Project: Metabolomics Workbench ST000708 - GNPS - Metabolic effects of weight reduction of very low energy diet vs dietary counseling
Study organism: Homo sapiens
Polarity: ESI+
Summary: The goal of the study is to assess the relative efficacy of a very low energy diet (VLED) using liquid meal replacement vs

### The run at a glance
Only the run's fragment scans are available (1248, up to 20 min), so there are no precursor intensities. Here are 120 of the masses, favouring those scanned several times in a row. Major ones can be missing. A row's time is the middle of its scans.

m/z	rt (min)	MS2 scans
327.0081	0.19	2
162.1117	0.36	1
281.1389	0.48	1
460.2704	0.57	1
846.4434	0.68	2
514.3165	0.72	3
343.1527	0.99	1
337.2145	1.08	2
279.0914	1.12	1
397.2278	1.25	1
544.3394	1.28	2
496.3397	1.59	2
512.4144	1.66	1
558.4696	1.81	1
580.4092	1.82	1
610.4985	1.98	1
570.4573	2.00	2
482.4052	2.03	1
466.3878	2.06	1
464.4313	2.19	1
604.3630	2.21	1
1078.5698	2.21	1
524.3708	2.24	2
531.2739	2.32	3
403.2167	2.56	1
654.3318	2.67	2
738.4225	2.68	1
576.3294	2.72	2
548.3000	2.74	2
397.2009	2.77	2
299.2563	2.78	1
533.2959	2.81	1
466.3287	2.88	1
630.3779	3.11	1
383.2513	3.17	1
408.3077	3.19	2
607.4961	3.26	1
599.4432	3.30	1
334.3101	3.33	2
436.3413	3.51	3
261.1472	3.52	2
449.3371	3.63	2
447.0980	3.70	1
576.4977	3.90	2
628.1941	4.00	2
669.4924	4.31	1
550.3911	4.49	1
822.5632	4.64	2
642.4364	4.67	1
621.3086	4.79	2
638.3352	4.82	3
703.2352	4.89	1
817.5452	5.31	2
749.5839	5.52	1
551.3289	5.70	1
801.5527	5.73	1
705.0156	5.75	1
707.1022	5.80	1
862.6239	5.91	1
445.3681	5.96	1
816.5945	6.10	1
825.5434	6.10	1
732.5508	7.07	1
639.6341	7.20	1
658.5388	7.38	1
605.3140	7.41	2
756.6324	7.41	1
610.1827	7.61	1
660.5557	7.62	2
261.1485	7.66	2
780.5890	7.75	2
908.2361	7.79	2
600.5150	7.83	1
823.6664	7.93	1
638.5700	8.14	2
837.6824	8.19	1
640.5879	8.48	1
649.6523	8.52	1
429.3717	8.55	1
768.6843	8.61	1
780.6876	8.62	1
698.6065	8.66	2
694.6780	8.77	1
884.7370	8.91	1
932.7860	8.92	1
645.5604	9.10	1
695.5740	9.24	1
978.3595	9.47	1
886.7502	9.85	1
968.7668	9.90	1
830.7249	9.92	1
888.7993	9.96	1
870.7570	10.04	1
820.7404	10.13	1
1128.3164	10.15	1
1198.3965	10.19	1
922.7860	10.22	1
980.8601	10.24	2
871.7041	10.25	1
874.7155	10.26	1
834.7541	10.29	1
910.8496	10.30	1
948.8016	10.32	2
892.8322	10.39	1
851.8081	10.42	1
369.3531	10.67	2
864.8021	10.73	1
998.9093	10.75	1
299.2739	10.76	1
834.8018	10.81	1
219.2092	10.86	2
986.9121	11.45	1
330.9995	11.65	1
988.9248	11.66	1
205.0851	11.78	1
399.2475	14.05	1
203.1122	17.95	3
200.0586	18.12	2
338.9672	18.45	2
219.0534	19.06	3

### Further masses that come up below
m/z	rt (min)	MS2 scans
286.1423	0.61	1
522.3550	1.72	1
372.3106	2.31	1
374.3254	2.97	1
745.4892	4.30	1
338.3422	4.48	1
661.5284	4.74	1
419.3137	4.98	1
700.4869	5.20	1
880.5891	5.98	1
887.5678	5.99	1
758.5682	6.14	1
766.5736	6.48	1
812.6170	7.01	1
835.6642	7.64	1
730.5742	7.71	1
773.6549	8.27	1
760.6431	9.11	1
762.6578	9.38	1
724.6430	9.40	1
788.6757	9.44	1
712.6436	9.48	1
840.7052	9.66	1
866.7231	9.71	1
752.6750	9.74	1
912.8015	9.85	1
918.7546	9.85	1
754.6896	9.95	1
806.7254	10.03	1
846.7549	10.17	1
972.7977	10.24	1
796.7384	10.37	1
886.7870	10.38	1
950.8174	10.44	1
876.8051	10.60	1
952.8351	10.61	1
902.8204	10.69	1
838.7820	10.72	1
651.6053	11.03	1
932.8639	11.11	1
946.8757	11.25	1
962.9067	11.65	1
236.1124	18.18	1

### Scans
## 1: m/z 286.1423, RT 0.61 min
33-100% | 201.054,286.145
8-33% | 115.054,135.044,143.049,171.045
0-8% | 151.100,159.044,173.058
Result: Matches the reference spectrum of Piperine. Formula C17H19NO3, ion [M+H]+, structure O=C(C=CC=Cc1ccc2c(c1)OCO2)N1CCCCC1.
Fragment ions: 286.145 precursor; 201.054 C12H9O3+ from *C(=O)C=CC=Cc1ccc2c(c1)OCO2; 171.045 C11H7O2+; 159.044 C10H7O2+; 143.049 C10H7O+; 135.044 C8H7O2+; 115.054 C9H7+

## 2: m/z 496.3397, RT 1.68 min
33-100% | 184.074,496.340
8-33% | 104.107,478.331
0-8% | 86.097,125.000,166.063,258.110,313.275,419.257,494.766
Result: lysophosphatidylcholine; LPC 16:0; C24H50NO7P; [M+H]+. Branching and the place of the chain on the backbone are not determined.
Fragment ions: 496.340 precursor; 478.331 C24H49NO6P+ (H2O lost); 313.275 C19H37O3+; 258.110 C8H21NO6P+; 184.074 C5H15NO4P+; 125.000 C2H6O4P+; 104.107 C5H14NO+; 86.097 C5H12N+

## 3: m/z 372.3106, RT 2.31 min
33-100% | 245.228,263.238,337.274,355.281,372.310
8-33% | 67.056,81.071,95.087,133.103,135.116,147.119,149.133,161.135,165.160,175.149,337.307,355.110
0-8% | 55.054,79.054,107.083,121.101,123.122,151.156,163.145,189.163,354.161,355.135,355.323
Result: Lipid MG 18:2 (C21H38O4, [M+NH4]+); chains and positions are not fixed. Confidence 0.94.
Fragment ions: 372.310 precursor; 337.274 C21H37O3+ (H2O + NH3 lost); 263.238 C18H31O+; 245.228 C18H29+; 189.163 C14H21+; 175.149 C13H19+; 149.133 C11H17+; 135.116 C10H15+; 121.101 C9H13+; 95.087 C7H11+; 81.071 C6H9+; 79.054 C6H7+; 67.056 C5H7+; 55.054 C4H7+

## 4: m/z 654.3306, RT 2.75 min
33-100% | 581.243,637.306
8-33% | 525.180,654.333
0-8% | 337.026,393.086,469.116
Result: Tentatively CC(C)(C)c1ccc(OP2(=O)OCC3(CO2)COP(=O)(Oc2ccc(C(C)(C)C)cc2C(C)(C)C)OC3)c(C(C)(C)C)c1 (C33H50O8P2, [M+NH4]+). Confidence 0.63.
Chance of each structure for C33H50O8P2 [M+NH4]+: CC(C)(C)c1ccc(OP2(=O)OCC3(CO2)COP(=O)(Oc2ccc(C(C)(C)C)cc2C(C)(C)C)OC3)c(C(C)(C)C)c1: 0.63; none of these: 0.37
Fragment ions: 654.333 precursor; 637.306 C33H51O8P2+ (NH3 lost); 581.243 C29H43O8P2+ (C4H11N lost); 525.180 C25H35O8P2+

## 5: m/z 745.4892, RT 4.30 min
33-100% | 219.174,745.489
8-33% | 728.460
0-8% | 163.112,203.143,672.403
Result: Tentatively CC(C)(C)c1cc(Cn2c(=O)n(Cc3cc(C(C)(C)C)c(O)c(C(C)(C)C)c3)c(=O)n(Cc3cc(C(C)(C)C)c(O)c(C(C)(C)C)c3)c2=O)ccc1O (C44H61N3O6, [M+NH4]+). Confidence 0.67. Class: Benzene and substituted derivatives.
Chance of each structure for C44H61N3O6 [M+NH4]+: CC(C)(C)c1cc(Cn2c(=O)n(Cc3cc(C(C)(C)C)c(O)c(C(C)(C)C)c3)c(=O)n(Cc3cc(C(C)(C)C)c(O)c(C(C)(C)C)c3)c2=O)ccc1O: 0.67; none of these: 0.33
Fragment ions: 745.489 precursor; 728.460 C44H62N3O6+ (NH3 lost); 219.174 C15H23O+; 163.112 C11H15O+

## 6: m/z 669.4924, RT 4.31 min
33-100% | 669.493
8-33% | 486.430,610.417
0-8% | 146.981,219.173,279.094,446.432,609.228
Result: A weak lead: SM 30:1;O2, C35H71N2O6P, [M+Na]+. Confidence 0.53.
Fragment ions: 669.493 precursor; 610.417 C32H62NNaO6P+ (C3H9N lost); 446.432 C28H57NNaO+

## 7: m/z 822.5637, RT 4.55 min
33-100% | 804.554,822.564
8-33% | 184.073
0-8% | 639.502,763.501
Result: Probably PC 38:6;O, C46H80NO9P, as [M+H]+. Confidence 0.83.
Fragment ions: 822.564 precursor; 804.554 C46H79NO8P+ (H2O lost); 184.073 C5H15NO4P+

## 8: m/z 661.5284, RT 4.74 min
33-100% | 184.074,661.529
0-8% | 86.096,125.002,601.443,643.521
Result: [M+H]+ of SM 31:1;O2, C36H73N2O6P (rule-based lipid annotation). Sum composition; the individual chains are not resolved.
Fragment ions: 661.529 precursor; 184.074 C5H15NO4P+

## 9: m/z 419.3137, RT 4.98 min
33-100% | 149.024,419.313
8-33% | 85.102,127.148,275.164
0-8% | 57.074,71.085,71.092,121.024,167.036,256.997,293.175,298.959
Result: Likely Diisononyl phthalate, CC(C)CCCCCCOC(=O)c1ccccc1C(=O)OCCCCCCC(C)C or a close isomer (C26H42O4, [M+H]+). Confidence 0.76.
Fragment ions: 419.313 precursor; 275.164 C17H23O3+; 149.024 C8H5O3+; 127.148 C9H19+; 85.102 C6H13+; 71.085 C5H11+

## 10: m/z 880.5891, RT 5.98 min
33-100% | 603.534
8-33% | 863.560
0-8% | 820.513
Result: phosphatidylinositol; PI 36:2; C45H83O13P; [M+NH4]+.
Fragment ions: 863.560 C45H84O13P+ (NH3 lost); 603.534 C39H71O4+

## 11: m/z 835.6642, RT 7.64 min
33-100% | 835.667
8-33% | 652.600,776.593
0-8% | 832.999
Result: Lipid SM 42:2;O2 (C47H93N2O6P, [M+Na]+); chains and positions are not fixed. Confidence 0.99.
Fragment ions: 835.667 precursor; 776.593 C44H84NNaO6P+ (C3H9N lost)

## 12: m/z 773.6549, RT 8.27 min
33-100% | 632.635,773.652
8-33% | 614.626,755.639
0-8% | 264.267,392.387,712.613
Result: A weak lead: PE-Cer 42:1;O2, C44H89N2O6P, [M+H]+. Confidence 0.70.
Fragment ions: 773.652 precursor; 755.639 C44H88N2O5P+ (H2O lost); 632.635 C42H82NO2+; 614.626 C42H80NO+; 264.267 C18H34N+

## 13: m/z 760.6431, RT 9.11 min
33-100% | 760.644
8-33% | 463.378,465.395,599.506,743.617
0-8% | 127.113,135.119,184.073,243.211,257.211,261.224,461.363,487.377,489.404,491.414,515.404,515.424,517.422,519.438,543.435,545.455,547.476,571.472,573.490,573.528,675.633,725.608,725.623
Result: Lipid: TG 44:4 (C47H82O6, [M+NH4]+). Sum composition; the individual chains are not resolved.
Fragment ions: 760.644 precursor; 743.617 C47H83O6+ (NH3 lost); 725.608 C47H81O5+ (H2O + NH3 lost); 599.506 C39H67O4+; 573.490 C37H65O4+; 571.472 C37H63O4+; 545.455 C35H61O4+; 517.422 C33H57O4+; 487.377 C31H51O4+; 465.395 C29H53O4+; 463.378 C29H51O4+; 461.363 C29H49O4+

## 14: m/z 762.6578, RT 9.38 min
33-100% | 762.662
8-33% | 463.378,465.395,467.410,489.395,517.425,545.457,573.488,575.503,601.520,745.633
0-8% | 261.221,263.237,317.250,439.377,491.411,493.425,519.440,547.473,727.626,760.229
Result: Level 3: TG 44:3 | C47H84O6 | [M+NH4]+.
Fragment ions: 762.662 precursor; 745.633 C47H85O6+ (NH3 lost); 727.626 C47H83O5+ (H2O + NH3 lost); 601.520 C39H69O4+; 575.503 C37H67O4+; 573.488 C37H65O4+; 547.473 C35H63O4+; 545.457 C35H61O4+; 519.440 C33H59O4+; 517.425 C33H57O4+; 493.425 C31H57O4+; 491.411 C31H55O4+; 489.395 C31H53O4+; 467.410 C29H55O4+; 465.395 C29H53O4+; 463.378 C29H51O4+; 261.221 C18H29O+

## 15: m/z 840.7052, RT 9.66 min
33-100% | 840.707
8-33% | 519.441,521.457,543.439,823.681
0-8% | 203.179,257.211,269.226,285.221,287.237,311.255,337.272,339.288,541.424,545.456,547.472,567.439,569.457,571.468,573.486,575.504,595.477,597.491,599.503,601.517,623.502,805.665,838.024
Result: [M+NH4]+ of TG 50:6, C53H90O6 (rule-based lipid annotation).
Fragment ions: 840.707 precursor; 823.681 C53H91O6+ (NH3 lost); 805.665 C53H89O5+ (H2O + NH3 lost); 623.502 C41H67O4+; 601.517 C39H69O4+; 599.503 C39H67O4+; 597.491 C39H65O4+; 595.477 C39H63O4+; 575.504 C37H67O4+; 573.486 C37H65O4+; 569.457 C37H61O4+; 567.439 C37H59O4+; 547.472 C35H63O4+; 545.456 C35H61O4+; 543.439 C35H59O4+; 541.424 C35H57O4+; 521.457 C33H61O4+; 519.441 C33H59O4+; 337.272 C21H37O3+; 287.237 C20H31O+; 285.221 C20H29O+; 269.226 C20H29+; 257.211 C15H29O3+; 203.179 C15H23+

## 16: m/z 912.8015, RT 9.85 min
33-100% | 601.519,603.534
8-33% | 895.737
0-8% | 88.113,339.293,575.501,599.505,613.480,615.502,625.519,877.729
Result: Lipid: TG 55:5 (C58H102O6, [M+NH4]+).
Fragment ions: 613.480 C39H65O5+; 603.534 C39H71O4+; 601.519 C39H69O4+

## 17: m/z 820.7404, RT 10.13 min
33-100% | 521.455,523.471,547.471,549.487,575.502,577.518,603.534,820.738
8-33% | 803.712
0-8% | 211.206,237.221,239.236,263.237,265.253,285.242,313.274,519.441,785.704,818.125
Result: [M+NH4]+ of TG 48:2, C51H94O6 (rule-based lipid annotation). Sum composition; the individual chains are not resolved.
Fragment ions: 820.738 precursor; 803.712 C51H95O6+ (NH3 lost); 603.534 C39H71O4+; 577.518 C37H69O4+; 575.502 C37H67O4+; 549.487 C35H65O4+; 547.471 C35H63O4+; 523.471 C33H63O4+; 521.455 C33H61O4+; 265.253 C18H33O+; 263.237 C18H31O+

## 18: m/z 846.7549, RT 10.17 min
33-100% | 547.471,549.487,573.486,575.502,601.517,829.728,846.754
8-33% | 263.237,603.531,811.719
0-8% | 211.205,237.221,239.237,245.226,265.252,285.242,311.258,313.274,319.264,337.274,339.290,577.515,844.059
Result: [M+NH4]+ of TG 50:3, C53H96O6 (rule-based lipid annotation).
Fragment ions: 846.754 precursor; 829.728 C53H97O6+ (NH3 lost); 811.719 C53H95O5+ (H2O + NH3 lost); 603.531 C39H71O4+; 601.517 C39H69O4+; 577.515 C37H69O4+; 575.502 C37H67O4+; 573.486 C37H65O4+; 549.487 C35H65O4+; 547.471 C35H63O4+; 263.237 C18H31O+

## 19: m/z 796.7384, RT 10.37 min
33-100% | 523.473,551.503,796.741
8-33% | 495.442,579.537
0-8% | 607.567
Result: triacylglycerol; TG 46:0; C49H94O6; [M+NH4]+.
Fragment ions: 796.741 precursor; 579.537 C37H71O4+; 551.503 C35H67O4+; 523.473 C33H63O4+; 495.442 C31H59O4+

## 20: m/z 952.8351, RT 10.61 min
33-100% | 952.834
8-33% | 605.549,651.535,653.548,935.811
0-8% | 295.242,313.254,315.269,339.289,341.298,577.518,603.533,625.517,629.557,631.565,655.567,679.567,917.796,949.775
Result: triacylglycerol; TG 58:6; C61H106O6; [M+NH4]+. Sum composition; the individual chains are not resolved.
Fragment ions: 952.834 precursor; 935.811 C61H107O6+ (NH3 lost); 917.796 C61H105O5+ (H2O + NH3 lost); 679.567 C45H75O4+; 655.567 C43H75O4+; 653.548 C43H73O4+; 651.535 C43H71O4+; 631.565 C41H75O4+; 625.517 C41H69O4+; 605.549 C39H73O4+; 603.533 C39H71O4+; 577.518 C37H69O4+; 339.289 C21H39O3+; 315.269 C22H35O+; 313.254 C22H33O+

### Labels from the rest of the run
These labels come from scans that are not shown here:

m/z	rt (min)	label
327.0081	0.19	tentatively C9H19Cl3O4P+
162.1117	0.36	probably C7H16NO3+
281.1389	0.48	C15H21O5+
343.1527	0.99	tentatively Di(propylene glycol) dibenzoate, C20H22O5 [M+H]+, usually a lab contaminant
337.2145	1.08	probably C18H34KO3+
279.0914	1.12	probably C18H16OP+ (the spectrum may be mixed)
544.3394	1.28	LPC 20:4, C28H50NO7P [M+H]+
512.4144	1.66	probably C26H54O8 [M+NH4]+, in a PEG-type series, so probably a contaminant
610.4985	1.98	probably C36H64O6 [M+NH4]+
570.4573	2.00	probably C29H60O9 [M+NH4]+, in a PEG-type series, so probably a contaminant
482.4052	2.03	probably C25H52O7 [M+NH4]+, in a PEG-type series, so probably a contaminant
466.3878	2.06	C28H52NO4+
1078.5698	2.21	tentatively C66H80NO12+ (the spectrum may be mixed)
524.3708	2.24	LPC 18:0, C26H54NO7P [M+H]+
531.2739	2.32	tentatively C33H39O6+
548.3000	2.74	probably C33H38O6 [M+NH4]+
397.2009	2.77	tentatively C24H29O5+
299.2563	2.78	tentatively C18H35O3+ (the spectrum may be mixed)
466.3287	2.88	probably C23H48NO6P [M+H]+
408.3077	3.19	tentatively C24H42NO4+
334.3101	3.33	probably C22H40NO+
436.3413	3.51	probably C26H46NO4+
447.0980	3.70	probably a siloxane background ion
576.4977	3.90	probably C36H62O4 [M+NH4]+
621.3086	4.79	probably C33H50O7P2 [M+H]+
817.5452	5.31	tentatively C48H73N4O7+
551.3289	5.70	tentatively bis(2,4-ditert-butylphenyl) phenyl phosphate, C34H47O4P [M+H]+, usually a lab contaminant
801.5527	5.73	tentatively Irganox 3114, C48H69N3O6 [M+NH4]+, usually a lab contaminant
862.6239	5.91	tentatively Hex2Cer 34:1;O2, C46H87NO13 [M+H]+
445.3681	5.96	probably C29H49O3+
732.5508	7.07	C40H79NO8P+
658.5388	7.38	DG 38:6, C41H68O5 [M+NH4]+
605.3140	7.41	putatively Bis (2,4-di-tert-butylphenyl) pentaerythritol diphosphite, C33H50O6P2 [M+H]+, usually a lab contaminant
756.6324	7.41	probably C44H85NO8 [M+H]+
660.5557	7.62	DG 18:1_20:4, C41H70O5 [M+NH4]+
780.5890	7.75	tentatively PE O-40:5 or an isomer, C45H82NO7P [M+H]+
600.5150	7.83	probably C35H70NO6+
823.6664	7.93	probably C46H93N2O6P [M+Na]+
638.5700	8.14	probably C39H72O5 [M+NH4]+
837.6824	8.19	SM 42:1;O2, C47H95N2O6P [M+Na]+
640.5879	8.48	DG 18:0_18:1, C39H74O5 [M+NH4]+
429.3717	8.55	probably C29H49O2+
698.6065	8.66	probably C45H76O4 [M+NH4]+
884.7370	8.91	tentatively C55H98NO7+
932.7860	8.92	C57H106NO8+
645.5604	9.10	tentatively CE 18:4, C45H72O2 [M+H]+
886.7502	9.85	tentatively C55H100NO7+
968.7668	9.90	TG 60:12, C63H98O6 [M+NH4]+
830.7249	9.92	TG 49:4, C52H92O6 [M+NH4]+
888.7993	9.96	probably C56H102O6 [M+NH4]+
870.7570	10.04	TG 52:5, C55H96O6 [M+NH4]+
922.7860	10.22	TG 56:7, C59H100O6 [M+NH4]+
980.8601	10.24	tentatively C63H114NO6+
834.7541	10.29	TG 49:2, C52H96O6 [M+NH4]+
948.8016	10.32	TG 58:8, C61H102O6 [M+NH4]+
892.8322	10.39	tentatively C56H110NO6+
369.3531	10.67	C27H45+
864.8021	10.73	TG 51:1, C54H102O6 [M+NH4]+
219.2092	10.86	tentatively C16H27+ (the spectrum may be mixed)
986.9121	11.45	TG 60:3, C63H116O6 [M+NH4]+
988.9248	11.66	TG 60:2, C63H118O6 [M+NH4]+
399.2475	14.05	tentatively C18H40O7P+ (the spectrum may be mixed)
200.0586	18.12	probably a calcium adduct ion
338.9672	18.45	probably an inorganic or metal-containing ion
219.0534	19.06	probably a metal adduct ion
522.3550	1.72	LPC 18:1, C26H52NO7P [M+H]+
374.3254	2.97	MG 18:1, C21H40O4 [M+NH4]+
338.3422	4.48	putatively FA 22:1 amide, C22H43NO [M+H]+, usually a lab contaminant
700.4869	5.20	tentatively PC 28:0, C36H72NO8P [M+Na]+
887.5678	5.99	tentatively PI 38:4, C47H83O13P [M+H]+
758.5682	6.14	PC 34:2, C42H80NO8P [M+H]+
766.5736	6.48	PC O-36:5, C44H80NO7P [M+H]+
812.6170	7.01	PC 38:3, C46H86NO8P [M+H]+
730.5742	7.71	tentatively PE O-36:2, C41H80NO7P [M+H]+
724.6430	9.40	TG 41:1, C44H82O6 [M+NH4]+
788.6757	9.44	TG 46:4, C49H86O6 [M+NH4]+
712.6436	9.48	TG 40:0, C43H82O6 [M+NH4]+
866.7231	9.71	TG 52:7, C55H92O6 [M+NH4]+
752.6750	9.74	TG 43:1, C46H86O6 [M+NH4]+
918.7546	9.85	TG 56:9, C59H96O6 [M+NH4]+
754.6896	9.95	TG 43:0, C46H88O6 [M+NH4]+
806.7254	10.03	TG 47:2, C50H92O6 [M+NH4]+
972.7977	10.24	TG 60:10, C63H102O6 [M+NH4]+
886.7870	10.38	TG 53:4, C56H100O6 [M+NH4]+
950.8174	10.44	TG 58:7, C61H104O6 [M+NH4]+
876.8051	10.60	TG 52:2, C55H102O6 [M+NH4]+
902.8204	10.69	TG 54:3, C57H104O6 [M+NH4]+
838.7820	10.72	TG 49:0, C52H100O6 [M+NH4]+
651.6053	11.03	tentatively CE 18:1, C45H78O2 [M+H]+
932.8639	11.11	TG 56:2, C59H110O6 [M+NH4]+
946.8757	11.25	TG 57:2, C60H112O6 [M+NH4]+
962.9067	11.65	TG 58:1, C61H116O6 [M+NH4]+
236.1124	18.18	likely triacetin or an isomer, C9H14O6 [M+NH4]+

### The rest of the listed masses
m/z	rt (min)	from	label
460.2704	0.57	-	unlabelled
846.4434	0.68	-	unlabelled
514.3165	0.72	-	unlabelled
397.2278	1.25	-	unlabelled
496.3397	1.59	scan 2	LPC 16:0, C24H50NO7P [M+H]+
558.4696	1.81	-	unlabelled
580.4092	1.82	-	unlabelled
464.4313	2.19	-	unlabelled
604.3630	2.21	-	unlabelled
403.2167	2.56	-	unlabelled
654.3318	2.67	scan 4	tentatively CC(C)(C)c1ccc(OP2(=O)OCC3(CO2)COP(=O)(Oc2ccc(C(C)(C)C)cc2C(C)(C)C)OC3)c(C(C)(C)C)c1, C33H50O8P2 [M+NH4]+, usually a lab contaminant
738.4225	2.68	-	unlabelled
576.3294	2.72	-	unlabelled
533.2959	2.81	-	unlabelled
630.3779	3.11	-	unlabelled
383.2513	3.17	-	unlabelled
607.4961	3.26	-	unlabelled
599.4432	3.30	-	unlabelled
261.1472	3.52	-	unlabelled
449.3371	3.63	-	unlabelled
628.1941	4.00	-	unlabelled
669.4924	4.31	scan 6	tentatively SM 30:1;O2, C35H71N2O6P [M+Na]+
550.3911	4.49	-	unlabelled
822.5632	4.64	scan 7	likely PC 38:6;O, C46H80NO9P [M+H]+
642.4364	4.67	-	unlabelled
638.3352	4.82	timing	probably [M+NH4]+ of the molecule that gives 621.3086 (C33H50O7P2)
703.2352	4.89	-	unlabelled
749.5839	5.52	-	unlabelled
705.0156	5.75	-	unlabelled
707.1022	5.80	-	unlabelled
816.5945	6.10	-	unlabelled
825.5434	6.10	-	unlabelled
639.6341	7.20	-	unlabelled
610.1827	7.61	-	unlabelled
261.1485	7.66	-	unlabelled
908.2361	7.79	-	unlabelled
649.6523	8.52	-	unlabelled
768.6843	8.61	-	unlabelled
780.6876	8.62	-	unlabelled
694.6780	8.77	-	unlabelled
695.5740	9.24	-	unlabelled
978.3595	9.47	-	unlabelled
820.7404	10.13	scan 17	TG 48:2, C51H94O6 [M+NH4]+
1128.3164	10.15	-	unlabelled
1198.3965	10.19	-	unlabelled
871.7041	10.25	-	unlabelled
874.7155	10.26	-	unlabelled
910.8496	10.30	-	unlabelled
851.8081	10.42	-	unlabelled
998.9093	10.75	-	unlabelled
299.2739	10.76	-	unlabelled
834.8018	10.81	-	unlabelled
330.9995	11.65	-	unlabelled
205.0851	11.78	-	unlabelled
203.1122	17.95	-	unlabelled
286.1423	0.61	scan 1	putatively Piperine, C17H19NO3 [M+H]+
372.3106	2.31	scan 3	MG 18:2, C21H38O4 [M+NH4]+
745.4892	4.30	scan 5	tentatively CC(C)(C)c1cc(Cn2c(=O)n(Cc3cc(C(C)(C)C)c(O)c(C(C)(C)C)c3)c(=O)n(Cc3cc(C(C)(C)C)c(O)c(C(C)(C)C)c3)c2=O)ccc1O, C44H61N3O6 [M+NH4]+, usually a lab contaminant
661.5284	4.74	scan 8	SM 31:1;O2, C36H73N2O6P [M+H]+
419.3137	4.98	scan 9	likely Diisononyl phthalate or an isomer, C26H42O4 [M+H]+, usually a lab contaminant
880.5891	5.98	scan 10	PI 36:2, C45H83O13P [M+NH4]+
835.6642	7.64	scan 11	SM 42:2;O2, C47H93N2O6P [M+Na]+
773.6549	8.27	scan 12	tentatively PE-Cer 42:1;O2, C44H89N2O6P [M+H]+
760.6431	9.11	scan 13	TG 44:4, C47H82O6 [M+NH4]+
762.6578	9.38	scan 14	TG 44:3, C47H84O6 [M+NH4]+
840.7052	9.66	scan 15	TG 50:6, C53H90O6 [M+NH4]+
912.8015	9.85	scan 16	TG 55:5, C58H102O6 [M+NH4]+
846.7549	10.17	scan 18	TG 50:3, C53H96O6 [M+NH4]+
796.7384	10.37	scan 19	TG 46:0, C49H94O6 [M+NH4]+
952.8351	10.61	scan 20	TG 58:6, C61H106O6 [M+NH4]+

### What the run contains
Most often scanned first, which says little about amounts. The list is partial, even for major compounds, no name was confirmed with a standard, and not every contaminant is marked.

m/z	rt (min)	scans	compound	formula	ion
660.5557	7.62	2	DG 18:1_20:4	C41H70O5	[M+NH4]+
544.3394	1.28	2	LPC 20:4	C28H50NO7P	[M+H]+
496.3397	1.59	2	LPC 16:0	C24H50NO7P	[M+H]+
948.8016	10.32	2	TG 58:8	C61H102O6	[M+NH4]+
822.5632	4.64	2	likely PC 38:6;O	C46H80NO9P	[M+H]+
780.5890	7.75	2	tentatively PE O-40:5 or an isomer	C45H82NO7P	[M+H]+
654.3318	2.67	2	tentatively CC(C)(C)c1ccc(OP2(=O)OCC3(CO2)COP(=O)(Oc2ccc(C(C)(C)C)cc2C(C)(C)C)OC3)c(C(C)(C)C)c1, usually a lab contaminant	C33H50O8P2	[M+NH4]+
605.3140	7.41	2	putatively Bis (2,4-di-tert-butylphenyl) pentaerythritol diphosphite, usually a lab contaminant	C33H50O6P2	[M+H]+
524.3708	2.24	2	LPC 18:0	C26H54NO7P	[M+H]+
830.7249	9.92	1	TG 49:4	C52H92O6	[M+NH4]+
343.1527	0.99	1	tentatively Di(propylene glycol) dibenzoate, usually a lab contaminant	C20H22O5	[M+H]+
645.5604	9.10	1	tentatively CE 18:4	C45H72O2	[M+H]+
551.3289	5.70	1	tentatively bis(2,4-ditert-butylphenyl) phenyl phosphate, usually a lab contaminant	C34H47O4P	[M+H]+
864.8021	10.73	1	TG 51:1	C54H102O6	[M+NH4]+
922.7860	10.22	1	TG 56:7	C59H100O6	[M+NH4]+
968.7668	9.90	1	TG 60:12	C63H98O6	[M+NH4]+
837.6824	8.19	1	SM 42:1;O2	C47H95N2O6P	[M+Na]+
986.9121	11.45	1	TG 60:3	C63H116O6	[M+NH4]+
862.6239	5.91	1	tentatively Hex2Cer 34:1;O2	C46H87NO13	[M+H]+
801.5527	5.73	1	tentatively Irganox 3114, usually a lab contaminant	C48H69N3O6	[M+NH4]+
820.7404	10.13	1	TG 48:2	C51H94O6	[M+NH4]+
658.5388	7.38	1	DG 38:6	C41H68O5	[M+NH4]+
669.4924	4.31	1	tentatively SM 30:1;O2	C35H71N2O6P	[M+Na]+
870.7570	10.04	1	TG 52:5	C55H96O6	[M+NH4]+
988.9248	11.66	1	TG 60:2	C63H118O6	[M+NH4]+
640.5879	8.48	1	DG 18:0_18:1	C39H74O5	[M+NH4]+
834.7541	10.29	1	TG 49:2	C52H96O6	[M+NH4]+
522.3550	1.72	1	LPC 18:1	C26H52NO7P	[M+H]+
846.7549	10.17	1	TG 50:3	C53H96O6	[M+NH4]+
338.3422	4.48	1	putatively FA 22:1 amide, usually a lab contaminant	C22H43NO	[M+H]+
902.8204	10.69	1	TG 54:3	C57H104O6	[M+NH4]+
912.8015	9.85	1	TG 55:5	C58H102O6	[M+NH4]+
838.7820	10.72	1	TG 49:0	C52H100O6	[M+NH4]+
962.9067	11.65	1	TG 58:1	C61H116O6	[M+NH4]+
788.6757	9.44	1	TG 46:4	C49H86O6	[M+NH4]+
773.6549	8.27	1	tentatively PE-Cer 42:1;O2	C44H89N2O6P	[M+H]+
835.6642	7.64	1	SM 42:2;O2	C47H93N2O6P	[M+Na]+
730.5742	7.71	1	tentatively PE O-36:2	C41H80NO7P	[M+H]+
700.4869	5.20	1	tentatively PC 28:0	C36H72NO8P	[M+Na]+
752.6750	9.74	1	TG 43:1	C46H86O6	[M+NH4]+
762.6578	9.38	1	TG 44:3	C47H84O6	[M+NH4]+
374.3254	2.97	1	MG 18:1	C21H40O4	[M+NH4]+
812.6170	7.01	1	PC 38:3	C46H86NO8P	[M+H]+
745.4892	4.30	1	tentatively CC(C)(C)c1cc(Cn2c(=O)n(Cc3cc(C(C)(C)C)c(O)c(C(C)(C)C)c3)c(=O)n(Cc3cc(C(C)(C)C)c(O)c(C(C)(C)C)c3)c2=O)ccc1O, usually a lab contaminant	C44H61N3O6	[M+NH4]+
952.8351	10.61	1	TG 58:6	C61H106O6	[M+NH4]+
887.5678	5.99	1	tentatively PI 38:4	C47H83O13P	[M+H]+
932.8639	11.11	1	TG 56:2	C59H110O6	[M+NH4]+
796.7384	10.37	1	TG 46:0	C49H94O6	[M+NH4]+
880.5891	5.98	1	PI 36:2	C45H83O13P	[M+NH4]+
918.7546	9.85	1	TG 56:9	C59H96O6	[M+NH4]+
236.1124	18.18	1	likely triacetin or an isomer	C9H14O6	[M+NH4]+
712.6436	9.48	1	TG 40:0	C43H82O6	[M+NH4]+
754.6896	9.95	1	TG 43:0	C46H88O6	[M+NH4]+
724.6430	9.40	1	TG 41:1	C44H82O6	[M+NH4]+
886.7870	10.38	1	TG 53:4	C56H100O6	[M+NH4]+
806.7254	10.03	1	TG 47:2	C50H92O6	[M+NH4]+
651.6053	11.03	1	tentatively CE 18:1	C45H78O2	[M+H]+
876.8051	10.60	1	TG 52:2	C55H102O6	[M+NH4]+
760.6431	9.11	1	TG 44:4	C47H82O6	[M+NH4]+
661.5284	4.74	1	SM 31:1;O2	C36H73N2O6P	[M+H]+
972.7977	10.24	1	TG 60:10	C63H102O6	[M+NH4]+
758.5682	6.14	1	PC 34:2	C42H80NO8P	[M+H]+
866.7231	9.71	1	TG 52:7	C55H92O6	[M+NH4]+
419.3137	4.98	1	likely Diisononyl phthalate or an isomer, usually a lab contaminant	C26H42O4	[M+H]+
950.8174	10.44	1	TG 58:7	C61H104O6	[M+NH4]+
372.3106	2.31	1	MG 18:2	C21H38O4	[M+NH4]+
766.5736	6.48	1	PC O-36:5	C44H80NO7P	[M+H]+
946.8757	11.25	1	TG 57:2	C60H112O6	[M+NH4]+
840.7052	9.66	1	TG 50:6	C53H90O6	[M+NH4]+
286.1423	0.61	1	putatively Piperine	C17H19NO3	[M+H]+